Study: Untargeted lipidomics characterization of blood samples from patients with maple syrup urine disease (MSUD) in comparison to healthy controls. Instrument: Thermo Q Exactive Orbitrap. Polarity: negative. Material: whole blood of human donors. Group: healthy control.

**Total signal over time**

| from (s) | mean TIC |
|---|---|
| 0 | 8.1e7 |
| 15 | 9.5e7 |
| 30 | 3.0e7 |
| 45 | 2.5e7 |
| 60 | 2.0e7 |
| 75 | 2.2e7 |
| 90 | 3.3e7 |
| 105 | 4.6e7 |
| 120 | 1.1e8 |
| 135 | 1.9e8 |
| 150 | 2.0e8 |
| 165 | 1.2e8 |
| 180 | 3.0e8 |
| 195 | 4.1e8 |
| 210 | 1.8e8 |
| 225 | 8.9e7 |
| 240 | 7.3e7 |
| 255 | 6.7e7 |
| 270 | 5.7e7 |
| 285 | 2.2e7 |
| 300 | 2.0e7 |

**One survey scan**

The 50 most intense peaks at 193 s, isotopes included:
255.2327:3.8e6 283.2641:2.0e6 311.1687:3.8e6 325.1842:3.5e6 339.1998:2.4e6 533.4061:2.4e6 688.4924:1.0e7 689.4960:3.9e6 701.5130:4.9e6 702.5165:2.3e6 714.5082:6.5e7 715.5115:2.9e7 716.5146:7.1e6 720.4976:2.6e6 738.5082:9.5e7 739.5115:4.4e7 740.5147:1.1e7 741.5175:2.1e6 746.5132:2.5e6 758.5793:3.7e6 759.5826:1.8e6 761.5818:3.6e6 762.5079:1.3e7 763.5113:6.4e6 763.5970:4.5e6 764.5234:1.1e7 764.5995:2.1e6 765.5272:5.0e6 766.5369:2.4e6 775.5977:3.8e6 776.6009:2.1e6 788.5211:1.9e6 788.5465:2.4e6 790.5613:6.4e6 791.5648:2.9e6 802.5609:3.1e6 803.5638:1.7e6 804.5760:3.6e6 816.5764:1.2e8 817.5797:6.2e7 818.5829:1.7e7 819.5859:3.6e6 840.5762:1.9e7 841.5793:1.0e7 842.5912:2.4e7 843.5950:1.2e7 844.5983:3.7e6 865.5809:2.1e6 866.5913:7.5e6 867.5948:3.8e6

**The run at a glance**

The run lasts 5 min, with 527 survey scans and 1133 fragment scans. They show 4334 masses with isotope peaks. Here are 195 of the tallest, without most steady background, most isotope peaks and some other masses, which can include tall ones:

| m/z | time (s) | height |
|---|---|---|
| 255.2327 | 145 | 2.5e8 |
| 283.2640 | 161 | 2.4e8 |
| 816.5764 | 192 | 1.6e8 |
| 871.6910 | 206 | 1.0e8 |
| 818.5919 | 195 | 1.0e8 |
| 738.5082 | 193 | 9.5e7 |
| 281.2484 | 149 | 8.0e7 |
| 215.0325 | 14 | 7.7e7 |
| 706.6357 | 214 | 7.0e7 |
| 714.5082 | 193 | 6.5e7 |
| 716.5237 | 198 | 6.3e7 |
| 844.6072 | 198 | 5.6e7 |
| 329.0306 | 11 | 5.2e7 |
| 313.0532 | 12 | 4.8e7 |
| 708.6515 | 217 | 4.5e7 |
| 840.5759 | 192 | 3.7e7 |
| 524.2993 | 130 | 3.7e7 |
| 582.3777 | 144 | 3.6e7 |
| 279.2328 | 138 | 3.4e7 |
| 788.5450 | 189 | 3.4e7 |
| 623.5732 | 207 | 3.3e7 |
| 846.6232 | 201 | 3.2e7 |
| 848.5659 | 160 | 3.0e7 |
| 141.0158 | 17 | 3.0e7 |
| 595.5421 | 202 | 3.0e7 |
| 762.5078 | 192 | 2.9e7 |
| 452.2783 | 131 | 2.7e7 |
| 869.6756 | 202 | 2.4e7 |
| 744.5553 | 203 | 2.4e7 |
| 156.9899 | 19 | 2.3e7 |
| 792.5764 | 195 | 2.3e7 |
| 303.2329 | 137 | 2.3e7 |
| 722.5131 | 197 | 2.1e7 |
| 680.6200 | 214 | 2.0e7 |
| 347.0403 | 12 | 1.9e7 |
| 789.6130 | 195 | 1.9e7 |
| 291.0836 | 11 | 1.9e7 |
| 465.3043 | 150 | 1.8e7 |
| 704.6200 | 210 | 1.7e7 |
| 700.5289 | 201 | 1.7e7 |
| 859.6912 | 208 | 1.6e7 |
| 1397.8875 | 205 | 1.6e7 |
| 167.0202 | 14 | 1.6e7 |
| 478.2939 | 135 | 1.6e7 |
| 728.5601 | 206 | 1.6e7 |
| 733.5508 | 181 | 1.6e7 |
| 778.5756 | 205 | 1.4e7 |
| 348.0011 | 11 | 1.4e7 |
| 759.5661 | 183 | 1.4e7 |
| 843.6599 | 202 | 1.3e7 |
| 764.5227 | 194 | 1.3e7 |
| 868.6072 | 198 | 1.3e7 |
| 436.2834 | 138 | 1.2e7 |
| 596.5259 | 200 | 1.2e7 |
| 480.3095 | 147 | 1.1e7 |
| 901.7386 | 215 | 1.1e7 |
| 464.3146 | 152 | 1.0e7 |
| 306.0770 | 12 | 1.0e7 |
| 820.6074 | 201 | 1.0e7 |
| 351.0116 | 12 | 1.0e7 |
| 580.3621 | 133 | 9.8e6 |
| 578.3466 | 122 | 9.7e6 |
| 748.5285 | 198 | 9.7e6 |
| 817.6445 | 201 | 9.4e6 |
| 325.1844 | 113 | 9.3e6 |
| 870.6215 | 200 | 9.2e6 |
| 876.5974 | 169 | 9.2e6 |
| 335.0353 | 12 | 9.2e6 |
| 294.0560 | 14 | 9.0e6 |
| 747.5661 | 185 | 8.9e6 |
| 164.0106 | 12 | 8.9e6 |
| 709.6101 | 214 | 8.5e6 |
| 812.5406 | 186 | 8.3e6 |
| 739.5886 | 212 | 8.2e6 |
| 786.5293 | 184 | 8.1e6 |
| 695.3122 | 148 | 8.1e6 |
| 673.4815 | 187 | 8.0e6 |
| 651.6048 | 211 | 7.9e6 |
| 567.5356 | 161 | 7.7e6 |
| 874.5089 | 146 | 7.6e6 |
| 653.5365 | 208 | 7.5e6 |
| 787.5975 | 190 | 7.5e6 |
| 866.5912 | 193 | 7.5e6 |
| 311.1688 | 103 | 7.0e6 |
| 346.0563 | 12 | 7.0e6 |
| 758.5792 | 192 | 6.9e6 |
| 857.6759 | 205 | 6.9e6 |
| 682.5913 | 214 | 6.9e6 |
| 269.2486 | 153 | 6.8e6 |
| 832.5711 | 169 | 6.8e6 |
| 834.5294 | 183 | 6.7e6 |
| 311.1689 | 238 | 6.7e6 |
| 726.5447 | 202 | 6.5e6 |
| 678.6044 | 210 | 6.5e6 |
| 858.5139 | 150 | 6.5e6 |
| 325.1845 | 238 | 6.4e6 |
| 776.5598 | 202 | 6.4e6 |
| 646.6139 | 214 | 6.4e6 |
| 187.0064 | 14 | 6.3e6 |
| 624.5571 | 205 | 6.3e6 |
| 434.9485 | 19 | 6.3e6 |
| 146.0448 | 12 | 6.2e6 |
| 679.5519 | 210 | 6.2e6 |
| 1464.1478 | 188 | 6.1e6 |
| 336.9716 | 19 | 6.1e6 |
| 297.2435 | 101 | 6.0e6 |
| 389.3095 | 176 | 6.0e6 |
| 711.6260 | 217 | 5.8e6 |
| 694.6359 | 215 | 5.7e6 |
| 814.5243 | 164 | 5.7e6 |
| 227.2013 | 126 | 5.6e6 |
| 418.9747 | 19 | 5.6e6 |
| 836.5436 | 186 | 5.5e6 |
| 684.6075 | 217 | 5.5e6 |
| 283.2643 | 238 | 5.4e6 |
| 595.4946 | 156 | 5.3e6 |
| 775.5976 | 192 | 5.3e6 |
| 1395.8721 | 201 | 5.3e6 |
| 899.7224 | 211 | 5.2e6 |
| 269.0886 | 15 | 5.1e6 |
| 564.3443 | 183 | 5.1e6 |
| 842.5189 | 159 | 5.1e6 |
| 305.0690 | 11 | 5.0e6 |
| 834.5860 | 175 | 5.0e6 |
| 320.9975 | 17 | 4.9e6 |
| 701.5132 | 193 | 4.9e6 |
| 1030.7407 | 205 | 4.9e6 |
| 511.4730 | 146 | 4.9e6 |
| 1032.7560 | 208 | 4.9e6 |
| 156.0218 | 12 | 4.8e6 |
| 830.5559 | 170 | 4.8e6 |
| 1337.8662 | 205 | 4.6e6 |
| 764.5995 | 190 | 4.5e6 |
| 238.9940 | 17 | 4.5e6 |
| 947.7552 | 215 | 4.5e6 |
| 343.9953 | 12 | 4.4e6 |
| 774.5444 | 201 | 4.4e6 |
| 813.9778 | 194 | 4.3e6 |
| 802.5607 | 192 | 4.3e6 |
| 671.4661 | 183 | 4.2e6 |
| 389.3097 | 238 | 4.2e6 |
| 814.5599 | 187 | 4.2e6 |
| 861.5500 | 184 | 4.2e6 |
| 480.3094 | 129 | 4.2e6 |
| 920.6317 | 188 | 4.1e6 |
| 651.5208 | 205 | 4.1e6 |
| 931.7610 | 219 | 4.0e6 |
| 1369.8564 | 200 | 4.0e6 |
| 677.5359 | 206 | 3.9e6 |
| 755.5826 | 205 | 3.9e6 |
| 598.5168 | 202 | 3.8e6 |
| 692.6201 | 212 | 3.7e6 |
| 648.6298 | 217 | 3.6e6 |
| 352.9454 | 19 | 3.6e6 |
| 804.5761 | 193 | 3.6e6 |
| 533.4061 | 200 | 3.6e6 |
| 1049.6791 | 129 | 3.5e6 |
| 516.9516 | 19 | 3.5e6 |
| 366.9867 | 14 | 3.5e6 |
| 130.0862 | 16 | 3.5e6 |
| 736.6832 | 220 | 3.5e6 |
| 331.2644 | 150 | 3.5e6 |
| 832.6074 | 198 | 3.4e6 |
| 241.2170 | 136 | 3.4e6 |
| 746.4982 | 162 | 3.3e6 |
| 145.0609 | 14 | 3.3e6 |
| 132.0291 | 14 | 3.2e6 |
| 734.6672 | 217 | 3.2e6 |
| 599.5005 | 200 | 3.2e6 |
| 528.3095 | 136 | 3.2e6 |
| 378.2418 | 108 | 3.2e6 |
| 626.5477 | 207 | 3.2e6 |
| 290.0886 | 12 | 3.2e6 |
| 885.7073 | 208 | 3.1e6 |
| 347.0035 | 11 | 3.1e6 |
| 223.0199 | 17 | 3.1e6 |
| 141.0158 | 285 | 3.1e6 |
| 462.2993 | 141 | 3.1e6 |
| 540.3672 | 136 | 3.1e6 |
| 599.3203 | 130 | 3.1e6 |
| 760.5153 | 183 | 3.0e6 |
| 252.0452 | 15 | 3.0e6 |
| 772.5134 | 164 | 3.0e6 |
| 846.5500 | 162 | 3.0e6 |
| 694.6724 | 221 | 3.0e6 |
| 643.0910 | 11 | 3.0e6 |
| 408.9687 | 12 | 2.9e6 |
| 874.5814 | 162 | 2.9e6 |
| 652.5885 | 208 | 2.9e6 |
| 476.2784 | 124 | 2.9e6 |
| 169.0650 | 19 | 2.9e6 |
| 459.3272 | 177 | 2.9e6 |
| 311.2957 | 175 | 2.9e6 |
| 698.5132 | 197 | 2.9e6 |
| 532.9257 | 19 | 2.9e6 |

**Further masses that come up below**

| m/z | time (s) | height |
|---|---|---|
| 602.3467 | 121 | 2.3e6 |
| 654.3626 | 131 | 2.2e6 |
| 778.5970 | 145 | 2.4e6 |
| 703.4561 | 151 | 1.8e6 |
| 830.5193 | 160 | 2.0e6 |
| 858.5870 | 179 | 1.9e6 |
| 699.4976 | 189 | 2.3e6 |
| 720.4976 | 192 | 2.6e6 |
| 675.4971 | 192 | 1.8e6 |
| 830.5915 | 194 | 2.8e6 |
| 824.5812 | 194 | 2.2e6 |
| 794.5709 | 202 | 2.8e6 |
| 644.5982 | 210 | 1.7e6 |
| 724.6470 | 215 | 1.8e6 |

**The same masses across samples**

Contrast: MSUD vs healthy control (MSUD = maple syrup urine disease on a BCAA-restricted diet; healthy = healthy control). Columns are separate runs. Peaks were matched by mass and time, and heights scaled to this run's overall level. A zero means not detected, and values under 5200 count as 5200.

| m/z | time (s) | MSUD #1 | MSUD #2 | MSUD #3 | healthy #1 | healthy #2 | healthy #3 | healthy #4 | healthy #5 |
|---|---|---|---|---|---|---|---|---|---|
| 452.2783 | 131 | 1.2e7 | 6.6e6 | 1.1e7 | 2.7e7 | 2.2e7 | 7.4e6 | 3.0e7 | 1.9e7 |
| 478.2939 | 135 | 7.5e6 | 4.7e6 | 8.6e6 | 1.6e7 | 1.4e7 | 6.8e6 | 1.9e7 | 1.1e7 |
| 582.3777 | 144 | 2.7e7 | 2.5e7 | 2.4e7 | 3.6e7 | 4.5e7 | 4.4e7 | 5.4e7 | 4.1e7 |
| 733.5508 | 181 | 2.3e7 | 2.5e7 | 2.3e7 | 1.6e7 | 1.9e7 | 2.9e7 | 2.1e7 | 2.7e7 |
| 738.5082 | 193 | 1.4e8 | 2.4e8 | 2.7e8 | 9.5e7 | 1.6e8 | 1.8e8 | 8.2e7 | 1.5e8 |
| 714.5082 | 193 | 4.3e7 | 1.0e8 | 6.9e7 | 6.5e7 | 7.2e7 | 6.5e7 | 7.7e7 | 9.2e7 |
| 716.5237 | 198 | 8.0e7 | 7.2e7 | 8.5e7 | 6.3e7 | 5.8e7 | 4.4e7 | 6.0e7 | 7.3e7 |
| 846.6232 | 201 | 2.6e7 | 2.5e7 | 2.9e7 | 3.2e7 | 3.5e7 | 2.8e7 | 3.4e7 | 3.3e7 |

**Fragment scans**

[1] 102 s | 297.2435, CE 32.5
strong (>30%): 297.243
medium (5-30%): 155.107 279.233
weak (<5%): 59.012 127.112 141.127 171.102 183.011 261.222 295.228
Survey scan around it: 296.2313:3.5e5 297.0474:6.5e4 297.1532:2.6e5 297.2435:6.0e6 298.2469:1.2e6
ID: [M-H]- of C18H34O3; best candidate, uncertain: FA 18:1+1O, CCCCCCCCC1OC1CCCCCCCC(=O)O. Class: Fatty Acyls.
Peaks: m/z 155.107 C9H15O2-; m/z 171.102 C9H15O3-; m/z 279.233 C18H31O2- (loss of H2O); m/z 297.243 precursor
Candidates for C18H34O3 [M-H]-, with the chance of each: FA 18:1+1O, CCCCCCCCC1OC1CCCCCCCC(=O)O 0.65; 8-(4-heptyloxetan-2-yl)octanoic acid, CCCCCCCC1CC(CCCCCCCC(=O)O)O1 0.08; none of these 0.27

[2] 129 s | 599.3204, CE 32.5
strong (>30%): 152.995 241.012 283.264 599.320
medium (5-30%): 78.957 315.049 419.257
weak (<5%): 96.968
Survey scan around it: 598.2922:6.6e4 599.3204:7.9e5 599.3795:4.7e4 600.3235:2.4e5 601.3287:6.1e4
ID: [M-H]- of LPI 18:0, C27H53O12P (rule-based lipid annotation). The spectrum gives chain length, not branching or attachment site.
Peaks: m/z 152.995 C3H6O5P-; m/z 241.012 C6H10O8P-; m/z 283.264 C18H35O2-; m/z 315.049 C9H16O10P-; m/z 599.320 precursor

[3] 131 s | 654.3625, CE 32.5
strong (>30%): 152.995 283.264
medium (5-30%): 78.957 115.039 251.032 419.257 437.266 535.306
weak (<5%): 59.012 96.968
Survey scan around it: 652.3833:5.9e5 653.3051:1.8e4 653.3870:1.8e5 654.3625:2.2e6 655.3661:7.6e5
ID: A weak lead: PS 23:0, C29H56NO10P, [M+HCOO]-.
Peaks: m/z 152.995 C3H6O5P-; m/z 251.032 C8H12O7P-; m/z 283.264 C18H35O2-; m/z 419.257 C21H40O6P-; m/z 437.266 C21H42O7P-; m/z 535.306 C29H46NO6P-•

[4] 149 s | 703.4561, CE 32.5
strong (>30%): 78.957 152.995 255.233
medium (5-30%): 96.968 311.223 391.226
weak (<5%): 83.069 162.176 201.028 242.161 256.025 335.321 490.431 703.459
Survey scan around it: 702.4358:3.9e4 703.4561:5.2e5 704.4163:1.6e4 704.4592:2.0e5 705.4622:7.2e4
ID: A weak lead: PA 34:2;O2, C37H69O10P, [M-H]-.
Peaks: m/z 152.995 C3H6O5P-; m/z 255.233 C16H31O2-; m/z 311.223 C18H31O4-; m/z 391.226 C19H36O6P-; m/z 703.459 precursor

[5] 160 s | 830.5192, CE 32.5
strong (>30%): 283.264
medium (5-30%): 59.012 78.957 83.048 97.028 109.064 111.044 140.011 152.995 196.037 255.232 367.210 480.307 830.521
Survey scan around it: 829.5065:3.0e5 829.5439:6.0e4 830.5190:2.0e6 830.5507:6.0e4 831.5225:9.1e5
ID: Tentatively CCC=CCC(O)C=CC1OC(O)CC(O)C1CC=CCCCC(=O)OC(COC(=O)CCCCCCCCCCCCCCCCC)COP(=O)(O)OCCN or a related isomer (C43H78NO12P, [M-H]-).
Peaks: m/z 140.011 C6H4O4-•; m/z 196.037 C5H11NO5P-; m/z 255.232 C16H31O2-; m/z 283.264 C18H35O2-; m/z 830.521 precursor

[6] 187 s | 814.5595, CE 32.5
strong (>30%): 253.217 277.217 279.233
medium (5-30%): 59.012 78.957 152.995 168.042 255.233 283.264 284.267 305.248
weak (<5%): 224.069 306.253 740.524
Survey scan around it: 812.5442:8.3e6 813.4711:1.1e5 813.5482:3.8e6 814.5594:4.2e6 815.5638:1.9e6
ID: Level 3: PC 34:3 | C42H78NO8P | [M+CH3COO]-. Only the total of carbons and double bonds is known.
Peaks: m/z 152.995 C3H6O5P-; m/z 168.042 C4H11NO4P-; m/z 253.217 C16H29O2-; m/z 255.233 C16H31O2-; m/z 277.217 C18H29O2-; m/z 279.233 C18H31O2-; m/z 283.264 C18H35O2-; m/z 305.248 C20H33O2-

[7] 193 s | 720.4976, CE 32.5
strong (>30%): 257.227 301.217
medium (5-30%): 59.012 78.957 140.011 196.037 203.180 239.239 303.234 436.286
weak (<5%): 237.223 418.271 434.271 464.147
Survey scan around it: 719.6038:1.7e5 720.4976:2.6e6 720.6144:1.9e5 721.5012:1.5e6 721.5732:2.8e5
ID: A weak lead: PE O-36:6, C41H72NO7P, [M-H]-.
Peaks: m/z 140.011 C6H4O4-•; m/z 196.037 C5H11NO5P-; m/z 203.180 C15H23-; m/z 257.227 C19H29-; m/z 301.217 C20H29O2-; m/z 418.271 C21H41NO5P-

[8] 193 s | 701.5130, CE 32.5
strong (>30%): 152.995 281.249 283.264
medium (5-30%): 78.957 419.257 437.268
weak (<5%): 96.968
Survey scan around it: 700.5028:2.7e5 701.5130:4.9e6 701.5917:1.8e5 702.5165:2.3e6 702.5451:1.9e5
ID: The fragments point to phosphatidic acid: PA 18:0_18:1, C39H75O8P, [M-H]-.
Peaks: m/z 152.995 C3H6O5P-; m/z 281.249 C18H33O2-; m/z 283.264 C18H35O2-

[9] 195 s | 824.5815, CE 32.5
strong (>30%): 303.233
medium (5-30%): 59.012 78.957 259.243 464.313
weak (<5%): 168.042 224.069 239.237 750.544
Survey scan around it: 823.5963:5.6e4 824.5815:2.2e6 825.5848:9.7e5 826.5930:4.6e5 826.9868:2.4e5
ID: A weak lead: PC O-36:5, C44H80NO7P, [M+CH3COO]-.
Peaks: m/z 168.042 C4H11NO4P-; m/z 224.069 C7H15NO5P-; m/z 259.243 C19H31-; m/z 303.233 C20H31O2-; m/z 464.313 C23H47NO6P-; m/z 750.544 C43H77NO7P- (loss of C3H6O2)

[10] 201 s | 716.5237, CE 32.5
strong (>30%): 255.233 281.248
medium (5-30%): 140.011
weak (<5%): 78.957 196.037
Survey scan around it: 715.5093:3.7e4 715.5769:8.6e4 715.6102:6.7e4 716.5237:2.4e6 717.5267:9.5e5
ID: The fragments point to phosphatidylethanolamine: PE 16:0_18:1, C39H76NO8P, [M-H]-. Chain lengths come from the fragments; sn-positions and double-bond positions are open.
Peaks: m/z 255.233 C16H31O2-; m/z 281.248 C18H33O2-

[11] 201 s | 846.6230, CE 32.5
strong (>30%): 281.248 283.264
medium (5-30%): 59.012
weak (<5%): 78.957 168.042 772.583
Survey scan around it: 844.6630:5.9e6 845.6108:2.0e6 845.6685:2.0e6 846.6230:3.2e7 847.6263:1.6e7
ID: [M+CH3COO]- of PC 18:0_18:1, C44H86NO8P (rule-based lipid annotation).
Peaks: m/z 168.042 C4H11NO4P-; m/z 281.248 C18H33O2-; m/z 283.264 C18H35O2-

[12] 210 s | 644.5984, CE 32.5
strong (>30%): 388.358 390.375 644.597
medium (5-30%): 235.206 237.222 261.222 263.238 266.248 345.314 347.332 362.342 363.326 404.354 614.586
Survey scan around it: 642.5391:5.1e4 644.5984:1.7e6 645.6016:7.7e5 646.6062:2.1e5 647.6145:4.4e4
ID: A weak lead: Cer 42:3;O2, C42H79NO3, [M-H]-.
Peaks: m/z 235.206 C16H27O-; m/z 237.222 C16H29O-; m/z 261.222 C18H29O-; m/z 263.238 C18H31O-; m/z 266.248 C17H32NO-; m/z 347.332 C24H43O-; m/z 362.342 C24H44NO-; m/z 363.326 C24H43O2-; m/z 388.358 C26H46NO-; m/z 390.375 C26H48NO-; m/z 614.586 C41H76NO2- (loss of CH2O); m/z 644.597 precursor

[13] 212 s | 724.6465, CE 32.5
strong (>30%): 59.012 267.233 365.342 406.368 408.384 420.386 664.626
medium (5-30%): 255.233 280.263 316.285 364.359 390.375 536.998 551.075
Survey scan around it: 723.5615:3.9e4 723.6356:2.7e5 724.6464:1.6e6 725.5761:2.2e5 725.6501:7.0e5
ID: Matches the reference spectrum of Cer 42:1;O3: C42H83NO4, ion [M+CH3COO]-. Compound class: ceramide.
Peaks: m/z 255.233 C16H31O2-; m/z 267.233 C17H31O2-; m/z 280.263 C18H34NO-; m/z 316.285 C18H38NO3-; m/z 365.342 C24H45O2-; m/z 406.368 C26H48NO2-; m/z 408.384 C26H50NO2-

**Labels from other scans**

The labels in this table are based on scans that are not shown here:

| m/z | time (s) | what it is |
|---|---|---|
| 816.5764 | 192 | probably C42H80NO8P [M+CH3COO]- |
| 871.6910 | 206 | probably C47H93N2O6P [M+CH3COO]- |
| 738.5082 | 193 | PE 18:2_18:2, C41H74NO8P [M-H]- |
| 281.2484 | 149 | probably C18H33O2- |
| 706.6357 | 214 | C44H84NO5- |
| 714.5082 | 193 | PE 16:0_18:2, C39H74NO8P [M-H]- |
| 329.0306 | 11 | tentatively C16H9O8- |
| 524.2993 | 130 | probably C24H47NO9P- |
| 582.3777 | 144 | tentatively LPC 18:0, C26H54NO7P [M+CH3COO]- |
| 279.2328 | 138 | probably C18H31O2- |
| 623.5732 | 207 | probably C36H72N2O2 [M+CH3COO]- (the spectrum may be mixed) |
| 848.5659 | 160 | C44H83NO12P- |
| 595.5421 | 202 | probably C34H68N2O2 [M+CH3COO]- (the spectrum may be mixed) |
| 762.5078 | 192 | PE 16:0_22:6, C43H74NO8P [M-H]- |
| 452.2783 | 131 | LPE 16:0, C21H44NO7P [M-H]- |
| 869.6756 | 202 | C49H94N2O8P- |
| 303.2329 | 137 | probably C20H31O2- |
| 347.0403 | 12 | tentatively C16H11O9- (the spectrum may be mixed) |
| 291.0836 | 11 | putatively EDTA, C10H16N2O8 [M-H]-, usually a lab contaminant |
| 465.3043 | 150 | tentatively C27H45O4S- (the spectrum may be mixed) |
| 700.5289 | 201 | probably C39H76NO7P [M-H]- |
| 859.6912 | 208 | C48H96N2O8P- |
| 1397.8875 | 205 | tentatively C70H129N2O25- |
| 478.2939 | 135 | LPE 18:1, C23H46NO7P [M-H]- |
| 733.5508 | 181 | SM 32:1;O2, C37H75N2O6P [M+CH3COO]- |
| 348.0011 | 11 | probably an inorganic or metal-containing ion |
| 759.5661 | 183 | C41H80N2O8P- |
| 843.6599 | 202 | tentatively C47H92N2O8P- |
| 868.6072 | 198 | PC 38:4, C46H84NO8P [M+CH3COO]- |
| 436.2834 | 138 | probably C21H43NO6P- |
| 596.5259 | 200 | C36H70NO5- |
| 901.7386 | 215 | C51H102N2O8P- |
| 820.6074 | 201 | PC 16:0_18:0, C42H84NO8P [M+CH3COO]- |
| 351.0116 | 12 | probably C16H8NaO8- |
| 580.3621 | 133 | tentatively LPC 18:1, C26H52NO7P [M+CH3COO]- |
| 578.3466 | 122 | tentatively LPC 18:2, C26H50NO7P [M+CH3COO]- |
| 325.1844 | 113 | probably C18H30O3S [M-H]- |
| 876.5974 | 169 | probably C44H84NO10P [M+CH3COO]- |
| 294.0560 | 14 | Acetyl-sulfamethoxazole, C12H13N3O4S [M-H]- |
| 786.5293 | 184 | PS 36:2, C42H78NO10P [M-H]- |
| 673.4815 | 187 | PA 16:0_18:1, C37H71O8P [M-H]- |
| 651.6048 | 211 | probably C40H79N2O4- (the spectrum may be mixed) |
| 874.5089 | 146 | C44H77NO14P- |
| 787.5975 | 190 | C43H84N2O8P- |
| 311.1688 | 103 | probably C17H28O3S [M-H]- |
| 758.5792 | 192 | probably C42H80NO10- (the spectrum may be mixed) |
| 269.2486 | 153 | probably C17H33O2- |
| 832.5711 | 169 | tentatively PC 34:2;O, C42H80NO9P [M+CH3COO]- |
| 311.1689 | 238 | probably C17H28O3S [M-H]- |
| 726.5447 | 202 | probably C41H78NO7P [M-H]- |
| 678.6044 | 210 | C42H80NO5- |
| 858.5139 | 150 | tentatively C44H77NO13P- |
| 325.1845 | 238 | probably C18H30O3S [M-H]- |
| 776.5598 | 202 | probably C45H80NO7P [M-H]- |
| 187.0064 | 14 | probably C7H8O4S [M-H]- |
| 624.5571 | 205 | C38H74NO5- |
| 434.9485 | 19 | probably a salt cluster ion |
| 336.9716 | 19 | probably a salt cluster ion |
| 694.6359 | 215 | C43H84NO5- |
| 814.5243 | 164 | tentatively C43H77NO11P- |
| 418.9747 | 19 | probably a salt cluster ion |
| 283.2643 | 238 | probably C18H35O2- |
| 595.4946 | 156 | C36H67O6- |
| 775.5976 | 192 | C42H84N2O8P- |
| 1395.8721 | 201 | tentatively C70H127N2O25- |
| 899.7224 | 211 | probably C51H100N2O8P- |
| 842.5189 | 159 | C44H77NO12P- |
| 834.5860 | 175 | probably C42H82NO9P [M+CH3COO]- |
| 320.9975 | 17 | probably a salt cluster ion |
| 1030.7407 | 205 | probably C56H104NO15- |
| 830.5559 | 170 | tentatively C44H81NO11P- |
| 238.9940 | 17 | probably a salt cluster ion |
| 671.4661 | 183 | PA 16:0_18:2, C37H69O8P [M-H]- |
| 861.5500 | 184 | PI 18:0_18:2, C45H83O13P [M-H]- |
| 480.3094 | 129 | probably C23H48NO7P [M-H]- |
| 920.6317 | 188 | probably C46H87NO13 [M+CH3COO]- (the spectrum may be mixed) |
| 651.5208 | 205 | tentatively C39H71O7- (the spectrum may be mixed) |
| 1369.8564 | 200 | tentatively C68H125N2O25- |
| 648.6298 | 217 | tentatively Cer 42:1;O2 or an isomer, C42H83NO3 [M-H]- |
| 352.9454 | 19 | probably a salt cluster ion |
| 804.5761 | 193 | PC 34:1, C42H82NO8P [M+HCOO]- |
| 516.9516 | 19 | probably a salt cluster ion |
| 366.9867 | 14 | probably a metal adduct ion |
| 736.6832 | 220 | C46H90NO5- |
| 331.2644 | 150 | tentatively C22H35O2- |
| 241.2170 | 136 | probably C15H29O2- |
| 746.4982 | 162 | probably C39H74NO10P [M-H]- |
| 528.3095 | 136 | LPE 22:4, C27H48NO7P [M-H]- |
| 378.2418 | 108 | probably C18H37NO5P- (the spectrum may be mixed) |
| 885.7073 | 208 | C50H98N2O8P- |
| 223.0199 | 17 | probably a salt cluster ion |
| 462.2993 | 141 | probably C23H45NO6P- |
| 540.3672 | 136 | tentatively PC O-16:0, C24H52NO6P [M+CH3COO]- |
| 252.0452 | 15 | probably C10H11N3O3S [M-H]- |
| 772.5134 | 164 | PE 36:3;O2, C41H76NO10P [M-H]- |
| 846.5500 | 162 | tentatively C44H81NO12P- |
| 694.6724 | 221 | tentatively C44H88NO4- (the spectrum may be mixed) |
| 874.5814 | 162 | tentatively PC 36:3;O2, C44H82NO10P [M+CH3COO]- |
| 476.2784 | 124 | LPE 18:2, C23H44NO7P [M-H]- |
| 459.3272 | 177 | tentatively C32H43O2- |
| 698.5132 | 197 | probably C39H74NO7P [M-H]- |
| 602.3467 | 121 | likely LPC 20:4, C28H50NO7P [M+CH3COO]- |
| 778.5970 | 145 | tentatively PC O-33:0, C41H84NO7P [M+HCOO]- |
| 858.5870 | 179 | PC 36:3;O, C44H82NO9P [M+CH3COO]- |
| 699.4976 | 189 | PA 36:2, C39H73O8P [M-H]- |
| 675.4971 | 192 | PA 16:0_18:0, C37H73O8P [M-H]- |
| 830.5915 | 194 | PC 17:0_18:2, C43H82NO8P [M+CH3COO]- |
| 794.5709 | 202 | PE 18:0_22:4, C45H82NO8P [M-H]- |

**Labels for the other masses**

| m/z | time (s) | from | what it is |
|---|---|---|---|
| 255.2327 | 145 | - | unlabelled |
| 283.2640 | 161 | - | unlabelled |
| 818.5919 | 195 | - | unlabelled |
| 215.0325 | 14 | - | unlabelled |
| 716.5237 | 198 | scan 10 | PE 16:0_18:1, C39H76NO8P [M-H]- |
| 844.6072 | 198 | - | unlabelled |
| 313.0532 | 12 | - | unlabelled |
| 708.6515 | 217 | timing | probably [M+CH3COO]- of the molecule that gives 648.6298 (tentatively Cer 42:1;O2 or an isomer) |
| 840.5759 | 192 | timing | probably [M-H+CH3COONa]- of the molecule that gives 804.5761 (PC 34:1) |
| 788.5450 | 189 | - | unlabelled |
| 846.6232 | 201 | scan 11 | PC 18:0_18:1, C44H86NO8P [M+CH3COO]- |
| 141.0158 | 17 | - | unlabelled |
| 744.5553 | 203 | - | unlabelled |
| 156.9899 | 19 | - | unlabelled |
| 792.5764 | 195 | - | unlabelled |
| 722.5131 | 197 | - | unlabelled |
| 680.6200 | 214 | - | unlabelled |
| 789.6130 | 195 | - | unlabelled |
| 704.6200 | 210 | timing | probably [M+CH3COO]- of the molecule that gives 644.5982 (tentatively Cer 42:3;O2) |
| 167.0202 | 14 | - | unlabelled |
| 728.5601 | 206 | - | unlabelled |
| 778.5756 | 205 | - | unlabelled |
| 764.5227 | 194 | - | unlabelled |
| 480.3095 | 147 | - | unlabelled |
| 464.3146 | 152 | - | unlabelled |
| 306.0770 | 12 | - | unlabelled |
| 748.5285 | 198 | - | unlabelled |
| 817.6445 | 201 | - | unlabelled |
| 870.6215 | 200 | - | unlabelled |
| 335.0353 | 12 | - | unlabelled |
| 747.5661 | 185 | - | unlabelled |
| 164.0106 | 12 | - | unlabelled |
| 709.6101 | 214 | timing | probably [M+NO3]- of the molecule that gives 706.6357 (C42H81NO3) |
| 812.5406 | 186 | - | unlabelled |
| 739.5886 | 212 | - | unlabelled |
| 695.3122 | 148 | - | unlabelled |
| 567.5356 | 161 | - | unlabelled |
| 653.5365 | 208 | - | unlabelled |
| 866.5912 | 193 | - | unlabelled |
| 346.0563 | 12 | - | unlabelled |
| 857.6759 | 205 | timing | probably [M+HCOO]- of the molecule that gives 871.6910 (C47H93N2O6P) |
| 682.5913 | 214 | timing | probably [M+Cl]- of the molecule that gives 706.6357 (C42H81NO3) |
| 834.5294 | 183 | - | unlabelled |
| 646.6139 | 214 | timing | probably [M-H]- of the molecule that gives 706.6357 (C42H81NO3) |
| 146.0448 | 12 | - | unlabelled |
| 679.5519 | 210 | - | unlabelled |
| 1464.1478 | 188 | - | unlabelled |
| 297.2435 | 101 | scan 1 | tentatively FA 18:1+1O, C18H34O3 [M-H]- |
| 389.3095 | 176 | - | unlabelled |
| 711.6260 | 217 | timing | probably [M+NO3]- of the molecule that gives 648.6298 (tentatively Cer 42:1;O2 or an isomer) |
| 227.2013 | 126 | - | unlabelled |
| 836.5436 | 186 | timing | probably [M-H+CH3COONa]- of the molecule that gives 814.5599 (PC 34:3) |
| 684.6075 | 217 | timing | probably [M+Cl]- of the molecule that gives 648.6298 (tentatively Cer 42:1;O2 or an isomer) |
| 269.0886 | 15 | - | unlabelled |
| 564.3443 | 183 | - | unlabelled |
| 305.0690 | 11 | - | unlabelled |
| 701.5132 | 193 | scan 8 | PA 18:0_18:1, C39H75O8P [M-H]- |
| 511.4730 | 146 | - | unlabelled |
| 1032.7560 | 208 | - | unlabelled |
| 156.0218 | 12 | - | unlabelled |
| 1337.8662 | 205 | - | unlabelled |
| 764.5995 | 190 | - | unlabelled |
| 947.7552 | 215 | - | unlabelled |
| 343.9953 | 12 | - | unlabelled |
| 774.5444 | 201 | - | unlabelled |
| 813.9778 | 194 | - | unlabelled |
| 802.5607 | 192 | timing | probably [M+HCOO]- of the molecule that gives 816.5764 (C42H80NO8P) |
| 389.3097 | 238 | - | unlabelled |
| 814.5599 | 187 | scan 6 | PC 34:3, C42H78NO8P [M+CH3COO]- |
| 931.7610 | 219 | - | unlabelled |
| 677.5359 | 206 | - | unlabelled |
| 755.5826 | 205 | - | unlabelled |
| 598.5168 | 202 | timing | probably [M+NO3]- of the molecule that gives 595.5421 (C34H68N2O2) |
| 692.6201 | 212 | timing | probably [M+HCOO]- of the molecule that gives 706.6357 (C42H81NO3) |
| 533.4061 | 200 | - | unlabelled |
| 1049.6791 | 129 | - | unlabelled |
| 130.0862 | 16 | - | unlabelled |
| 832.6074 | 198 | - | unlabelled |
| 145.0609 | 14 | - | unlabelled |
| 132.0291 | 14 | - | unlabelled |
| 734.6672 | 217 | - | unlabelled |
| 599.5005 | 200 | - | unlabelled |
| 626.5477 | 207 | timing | probably [M+NO3]- of the molecule that gives 623.5732 (C36H72N2O2) |
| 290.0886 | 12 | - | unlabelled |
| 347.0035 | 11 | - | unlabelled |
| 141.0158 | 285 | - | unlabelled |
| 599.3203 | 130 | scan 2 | LPI 18:0, C27H53O12P [M-H]- |
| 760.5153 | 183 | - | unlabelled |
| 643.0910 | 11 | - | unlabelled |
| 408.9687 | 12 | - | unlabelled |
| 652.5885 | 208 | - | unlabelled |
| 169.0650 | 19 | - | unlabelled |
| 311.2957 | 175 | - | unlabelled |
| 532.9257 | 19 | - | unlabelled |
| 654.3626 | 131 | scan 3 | tentatively PS 23:0, C29H56NO10P [M+HCOO]- |
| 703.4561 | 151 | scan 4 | tentatively PA 34:2;O2, C37H69O10P [M-H]- |
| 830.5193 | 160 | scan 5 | tentatively CCC=CCC(O)C=CC1OC(O)CC(O)C1CC=CCCCC(=O)OC(COC(=O)CCCCCCCCCCCCCCCCC)COP(=O)(O)OCCN or an isomer, C43H78NO12P [M-H]- |
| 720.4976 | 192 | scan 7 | tentatively PE O-36:6, C41H72NO7P [M-H]- |
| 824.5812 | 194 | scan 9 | tentatively PC O-36:5, C44H80NO7P [M+CH3COO]- |
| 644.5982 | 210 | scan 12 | tentatively Cer 42:3;O2, C42H79NO3 [M-H]- |
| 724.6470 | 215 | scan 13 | putatively Cer 42:1;O3, C42H83NO4 [M+CH3COO]- |

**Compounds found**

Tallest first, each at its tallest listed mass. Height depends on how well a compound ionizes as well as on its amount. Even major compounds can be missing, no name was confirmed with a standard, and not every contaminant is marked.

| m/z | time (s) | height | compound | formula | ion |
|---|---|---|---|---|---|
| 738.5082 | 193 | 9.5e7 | PE 18:2_18:2 | C41H74NO8P | [M-H]- |
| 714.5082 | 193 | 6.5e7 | PE 16:0_18:2 | C39H74NO8P | [M-H]- |
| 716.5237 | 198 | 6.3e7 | PE 16:0_18:1 | C39H76NO8P | [M-H]- |
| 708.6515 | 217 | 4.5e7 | tentatively Cer 42:1;O2 or an isomer | C42H83NO3 | probably [M+CH3COO]- |
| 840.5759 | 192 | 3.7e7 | PC 34:1 | C42H82NO8P | probably [M-H+CH3COONa]- |
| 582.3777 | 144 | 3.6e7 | tentatively LPC 18:0 | C26H54NO7P | [M+CH3COO]- |
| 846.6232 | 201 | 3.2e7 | PC 18:0_18:1 | C44H86NO8P | [M+CH3COO]- |
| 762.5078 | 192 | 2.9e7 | PE 16:0_22:6 | C43H74NO8P | [M-H]- |
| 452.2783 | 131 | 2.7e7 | LPE 16:0 | C21H44NO7P | [M-H]- |
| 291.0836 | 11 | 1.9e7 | putatively EDTA, usually a lab contaminant | C10H16N2O8 | [M-H]- |
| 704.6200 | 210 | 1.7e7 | tentatively Cer 42:3;O2 | C42H79NO3 | probably [M+CH3COO]- |
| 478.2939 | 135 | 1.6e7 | LPE 18:1 | C23H46NO7P | [M-H]- |
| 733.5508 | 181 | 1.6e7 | SM 32:1;O2 | C37H75N2O6P | [M+CH3COO]- |
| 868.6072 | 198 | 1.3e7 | PC 38:4 | C46H84NO8P | [M+CH3COO]- |
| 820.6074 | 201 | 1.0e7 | PC 16:0_18:0 | C42H84NO8P | [M+CH3COO]- |
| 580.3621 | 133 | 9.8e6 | tentatively LPC 18:1 | C26H52NO7P | [M+CH3COO]- |
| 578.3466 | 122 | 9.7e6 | tentatively LPC 18:2 | C26H50NO7P | [M+CH3COO]- |
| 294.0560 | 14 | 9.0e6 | Acetyl-sulfamethoxazole | C12H13N3O4S | [M-H]- |
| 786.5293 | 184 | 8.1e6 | PS 36:2 | C42H78NO10P | [M-H]- |
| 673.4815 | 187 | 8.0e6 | PA 16:0_18:1 | C37H71O8P | [M-H]- |
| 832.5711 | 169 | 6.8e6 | tentatively PC 34:2;O | C42H80NO9P | [M+CH3COO]- |
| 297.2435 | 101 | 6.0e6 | tentatively FA 18:1+1O | C18H34O3 | [M-H]- |
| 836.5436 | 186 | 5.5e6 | PC 34:3 | C42H78NO8P | probably [M-H+CH3COONa]- |
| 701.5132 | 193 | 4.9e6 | PA 18:0_18:1 | C39H75O8P | [M-H]- |
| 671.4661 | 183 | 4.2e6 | PA 16:0_18:2 | C37H69O8P | [M-H]- |
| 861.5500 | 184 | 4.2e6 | PI 18:0_18:2 | C45H83O13P | [M-H]- |
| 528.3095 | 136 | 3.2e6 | LPE 22:4 | C27H48NO7P | [M-H]- |
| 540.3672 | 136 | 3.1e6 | tentatively PC O-16:0 | C24H52NO6P | [M+CH3COO]- |
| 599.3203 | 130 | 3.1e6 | LPI 18:0 | C27H53O12P | [M-H]- |
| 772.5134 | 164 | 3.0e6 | PE 36:3;O2 | C41H76NO10P | [M-H]- |
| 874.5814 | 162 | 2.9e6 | tentatively PC 36:3;O2 | C44H82NO10P | [M+CH3COO]- |
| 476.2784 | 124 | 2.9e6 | LPE 18:2 | C23H44NO7P | [M-H]- |
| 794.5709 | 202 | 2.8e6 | PE 18:0_22:4 | C45H82NO8P | [M-H]- |
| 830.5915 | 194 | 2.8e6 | PC 17:0_18:2 | C43H82NO8P | [M+CH3COO]- |
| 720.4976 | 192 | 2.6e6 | tentatively PE O-36:6 | C41H72NO7P | [M-H]- |
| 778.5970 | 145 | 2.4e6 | tentatively PC O-33:0 | C41H84NO7P | [M+HCOO]- |
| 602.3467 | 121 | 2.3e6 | likely LPC 20:4 | C28H50NO7P | [M+CH3COO]- |
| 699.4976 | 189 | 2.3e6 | PA 36:2 | C39H73O8P | [M-H]- |
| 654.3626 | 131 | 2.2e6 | tentatively PS 23:0 | C29H56NO10P | [M+HCOO]- |
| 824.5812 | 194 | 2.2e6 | tentatively PC O-36:5 | C44H80NO7P | [M+CH3COO]- |
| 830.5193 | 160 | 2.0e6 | tentatively CCC=CCC(O)C=CC1OC(O)CC(O)C1CC=CCCCC(=O)OC(COC(=O)CCCCCCCCCCCCCCCCC)COP(=O)(O)OCCN or an isomer | C43H78NO12P | [M-H]- |
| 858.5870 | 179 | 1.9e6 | PC 36:3;O | C44H82NO9P | [M+CH3COO]- |
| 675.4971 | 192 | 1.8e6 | PA 16:0_18:0 | C37H73O8P | [M-H]- |
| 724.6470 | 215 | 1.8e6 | putatively Cer 42:1;O3 | C42H83NO4 | [M+CH3COO]- |
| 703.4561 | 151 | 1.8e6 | tentatively PA 34:2;O2 | C37H69O10P | [M-H]- |

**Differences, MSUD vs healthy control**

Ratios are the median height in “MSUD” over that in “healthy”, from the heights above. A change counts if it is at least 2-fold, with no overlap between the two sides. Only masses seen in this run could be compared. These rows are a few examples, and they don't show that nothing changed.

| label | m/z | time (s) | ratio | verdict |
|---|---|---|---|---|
| PE 18:2_18:2, C41H74NO8P [M-H]- | 738.5082 | 193 | 1.6 | no clear change |
| PE 16:0_18:1, C39H76NO8P [M-H]- | 716.5237 | 198 | 1.3 | no clear change |
| SM 32:1;O2, C37H75N2O6P [M+CH3COO]- | 733.5508 | 181 | 1.1 | no clear change |
| PE 16:0_18:2, C39H74NO8P [M-H]- | 714.5082 | 193 | 0.96 | no clear change |
| PC 18:0_18:1, C44H86NO8P [M+CH3COO]- | 846.6232 | 201 | 0.79 | no clear change |
| tentatively LPC 18:0, C26H54NO7P [M+CH3COO]- | 582.3777 | 144 | 0.57 | no clear change |
| LPE 18:1, C23H46NO7P [M-H]- | 478.2939 | 135 | 0.54 | no clear change |
| LPE 16:0, C21H44NO7P [M-H]- | 452.2783 | 131 | 0.5 | no clear change |

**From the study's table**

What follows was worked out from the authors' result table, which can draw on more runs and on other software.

== Lipids in whole blood of healthy humans by negative-mode LC-MS ==

Whole blood from healthy donors was extracted with cold methanol and profiled by reversed-phase liquid chromatography–mass spectrometry in negative ion mode. This mode favours acidic and anionic lipids such as free fatty acids, phosphatidylserines and phosphatidylinositols, and also detects zwitterionic phosphatidylethanolamines well. The donors served as the healthy reference group in a study of maple syrup urine disease, an inherited defect in branched-chain amino acid breakdown.

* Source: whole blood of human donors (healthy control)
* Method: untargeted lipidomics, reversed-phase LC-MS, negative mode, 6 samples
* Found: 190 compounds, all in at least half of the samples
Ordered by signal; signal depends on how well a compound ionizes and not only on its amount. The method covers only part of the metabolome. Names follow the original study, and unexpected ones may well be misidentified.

FA 16:0; FA 18:0; FA 18:1; PE 16:0_20:4; PS 18:0_20:4; PE O-16:1_22:4; FA 18:2; PE 16:0_18:2; PE 16:0_18:1; PS 18:0_18:1; PE 18:0_20:4; PE 18:1_20:4; PE 16:0_22:6; PI 18:0_20:4; PE O-18:1_22:4; PE O-16:1_20:4; PE 18:1_18:1; PE 18:0_18:1; LPS 18:0; FA 20:4; PE 18:1_18:2; PE O-18:2_22:5.
PE O-18:2_20:4; PS 18:0_22:4; PE O-18:1_18:1; PE O-18:1_22:5; LPE 18:1; PE O-16:1_18:1; PS 18:0_22:6; PS 18:0_22:5; LPE 18:0; PS 18:0_18:2; LPE O-16:1; FA 16:1; LPE O-18:1; PS 18:0_20:3; PS 18:0_18:0; FA 14:0; PE O-18:2_18:1; PE 16:0_16:1; FA 17:0; PS 18:0_20:2; PS 18:1_20:4; PE O-16:1_20:5.
PS 18:0_19:1; PS 16:0_18:0; PS 17:1_18:1; FA 15:0; PI 18:0_18:2; PS 17:1_16:0; PE 18:0_22:4; PA 16:0_18:2; PE 18:1_22:6; PE O-18:1_22:3; PA 18:0_18:1; PE O-16:1_20:3; LPE 18:2; FA 22:4; PE 18:0_22:5; FA 20:0; SPHP 18:1; PI 18:0_20:3; FA 18:3; PA 18:0_18:2; PE O-16:1_18:2; LPE O-18:2.
FA 24:0; LPE 22:4; PE 18:1_22:5; FA 20:3; PS O-18:0_22:4; PI 16:0_20:4; PI 16:0_18:2; LPI 18:0; PE O-17:1_20:4; PE O-18:3_20:4; PE 18:0_18:2; PS 16:0_18:1; GM1 42:1;O2; FA 22:0; FA 22:6; PE O-18:2_22:6; FA 22:5; FA 26:0; PS 17:0_18:1; PE 18:0_20:3; SPHP 18:0;O2; PS 24:0_20:4.
PE O-17:1_22:4; PI 18:1_20:4; PE 16:0_16:0; LPE 20:4; PE O-18:1_16:0; FA 20:1; PE O-18:1_20:2; PE O-22:2_20:4; FA 20:2; PS 24:0_18:1; PA 16:0_20:3; FA 17:1; PE 16:0_18:3; PE O-15:1_20:4; PA 16:0_18:0; FA 23:0; PE 18:1_20:1; PA 16:0_20:4; PE O-20:1_22:4; FA 25:0; PE 18:2_18:2; FA 20:5.
PE 22:2_18:2; LPA 18:0; PE O-17:1_18:1; LPE 22:6; PE 16:0_20:5; LPE 22:5; GM3 34:1;O2; PE 17:0_20:4; PI 18:0_22:4; PA 16:0_16:0; LPE 23:1; PE O-18:1_22:2; PS 18:1_18:2; PE 15:0_18:1; PE 25:1; FA 19:0; PS 16:0_20:4; PA O-18:1_20:4; PE O-17:1_22:5; PG 18:0_18:1; LPE 16:0; LPE 16:1.
FA 19:1; LPS 18:1; PE O-22:3_20:4; PI 18:0_22:5; PE O-24:2_20:4; FA 14:1; PE O-22:1_18:1; PS 18:2_20:4; PE O-24:2_18:2; PE 14:0_16:0; LPI 16:0; PI 16:0_16:1; PS 17:0_20:4; PE 17:0_18:2; FA 27:0; LPE O-17:1; PE O-18:3_22:6; LPS 16:0; PI 16:1_18:1; FA 22:1; PE O-24:2_18:1; LPE 20:3.
ST 34:1;O2; PE 18:0_20:1; PE 18:0; GD3 34:1;O2; PS O-38:4; PI 18:0_22:6; PA 18:1_20:4; PA 18:2_20:1; PE 17:1_20:4; PS 20:3_20:4; PS O-18:1_22:4; PS 20:4_20:4; FA 28:0; LPE 20:1; PE O-17:1_22:6; PS 20:4_22:6; PG 16:0_18:1; PS 16:0_16:0; LPA 18:1; PIP 18:0_20:4; PI 17:0_20:4; PE O-24:3_20:4.
PS O-18:1_22:5; PE 18:2_22:6; LPS 20:4; LPI 20:4; PS 16:0_18:2; LPE 14:0; PA 16:0_16:1; PA 16:0_22:6; FA 30:0; FA 16:2; LPE 15:0; FA 24:2; PE 14:0_20:4; PA 16:0_20:5.

Free palmitic, stearic and oleic acids lead the list, followed by arachidonate-containing PE and PS species and many ether-linked (plasmalogen-type) PE species, a pattern typical of red blood cell membranes, which dominate whole blood. Ionization efficiency differs strongly between lipid classes, so intensities are best compared within a class rather than across classes.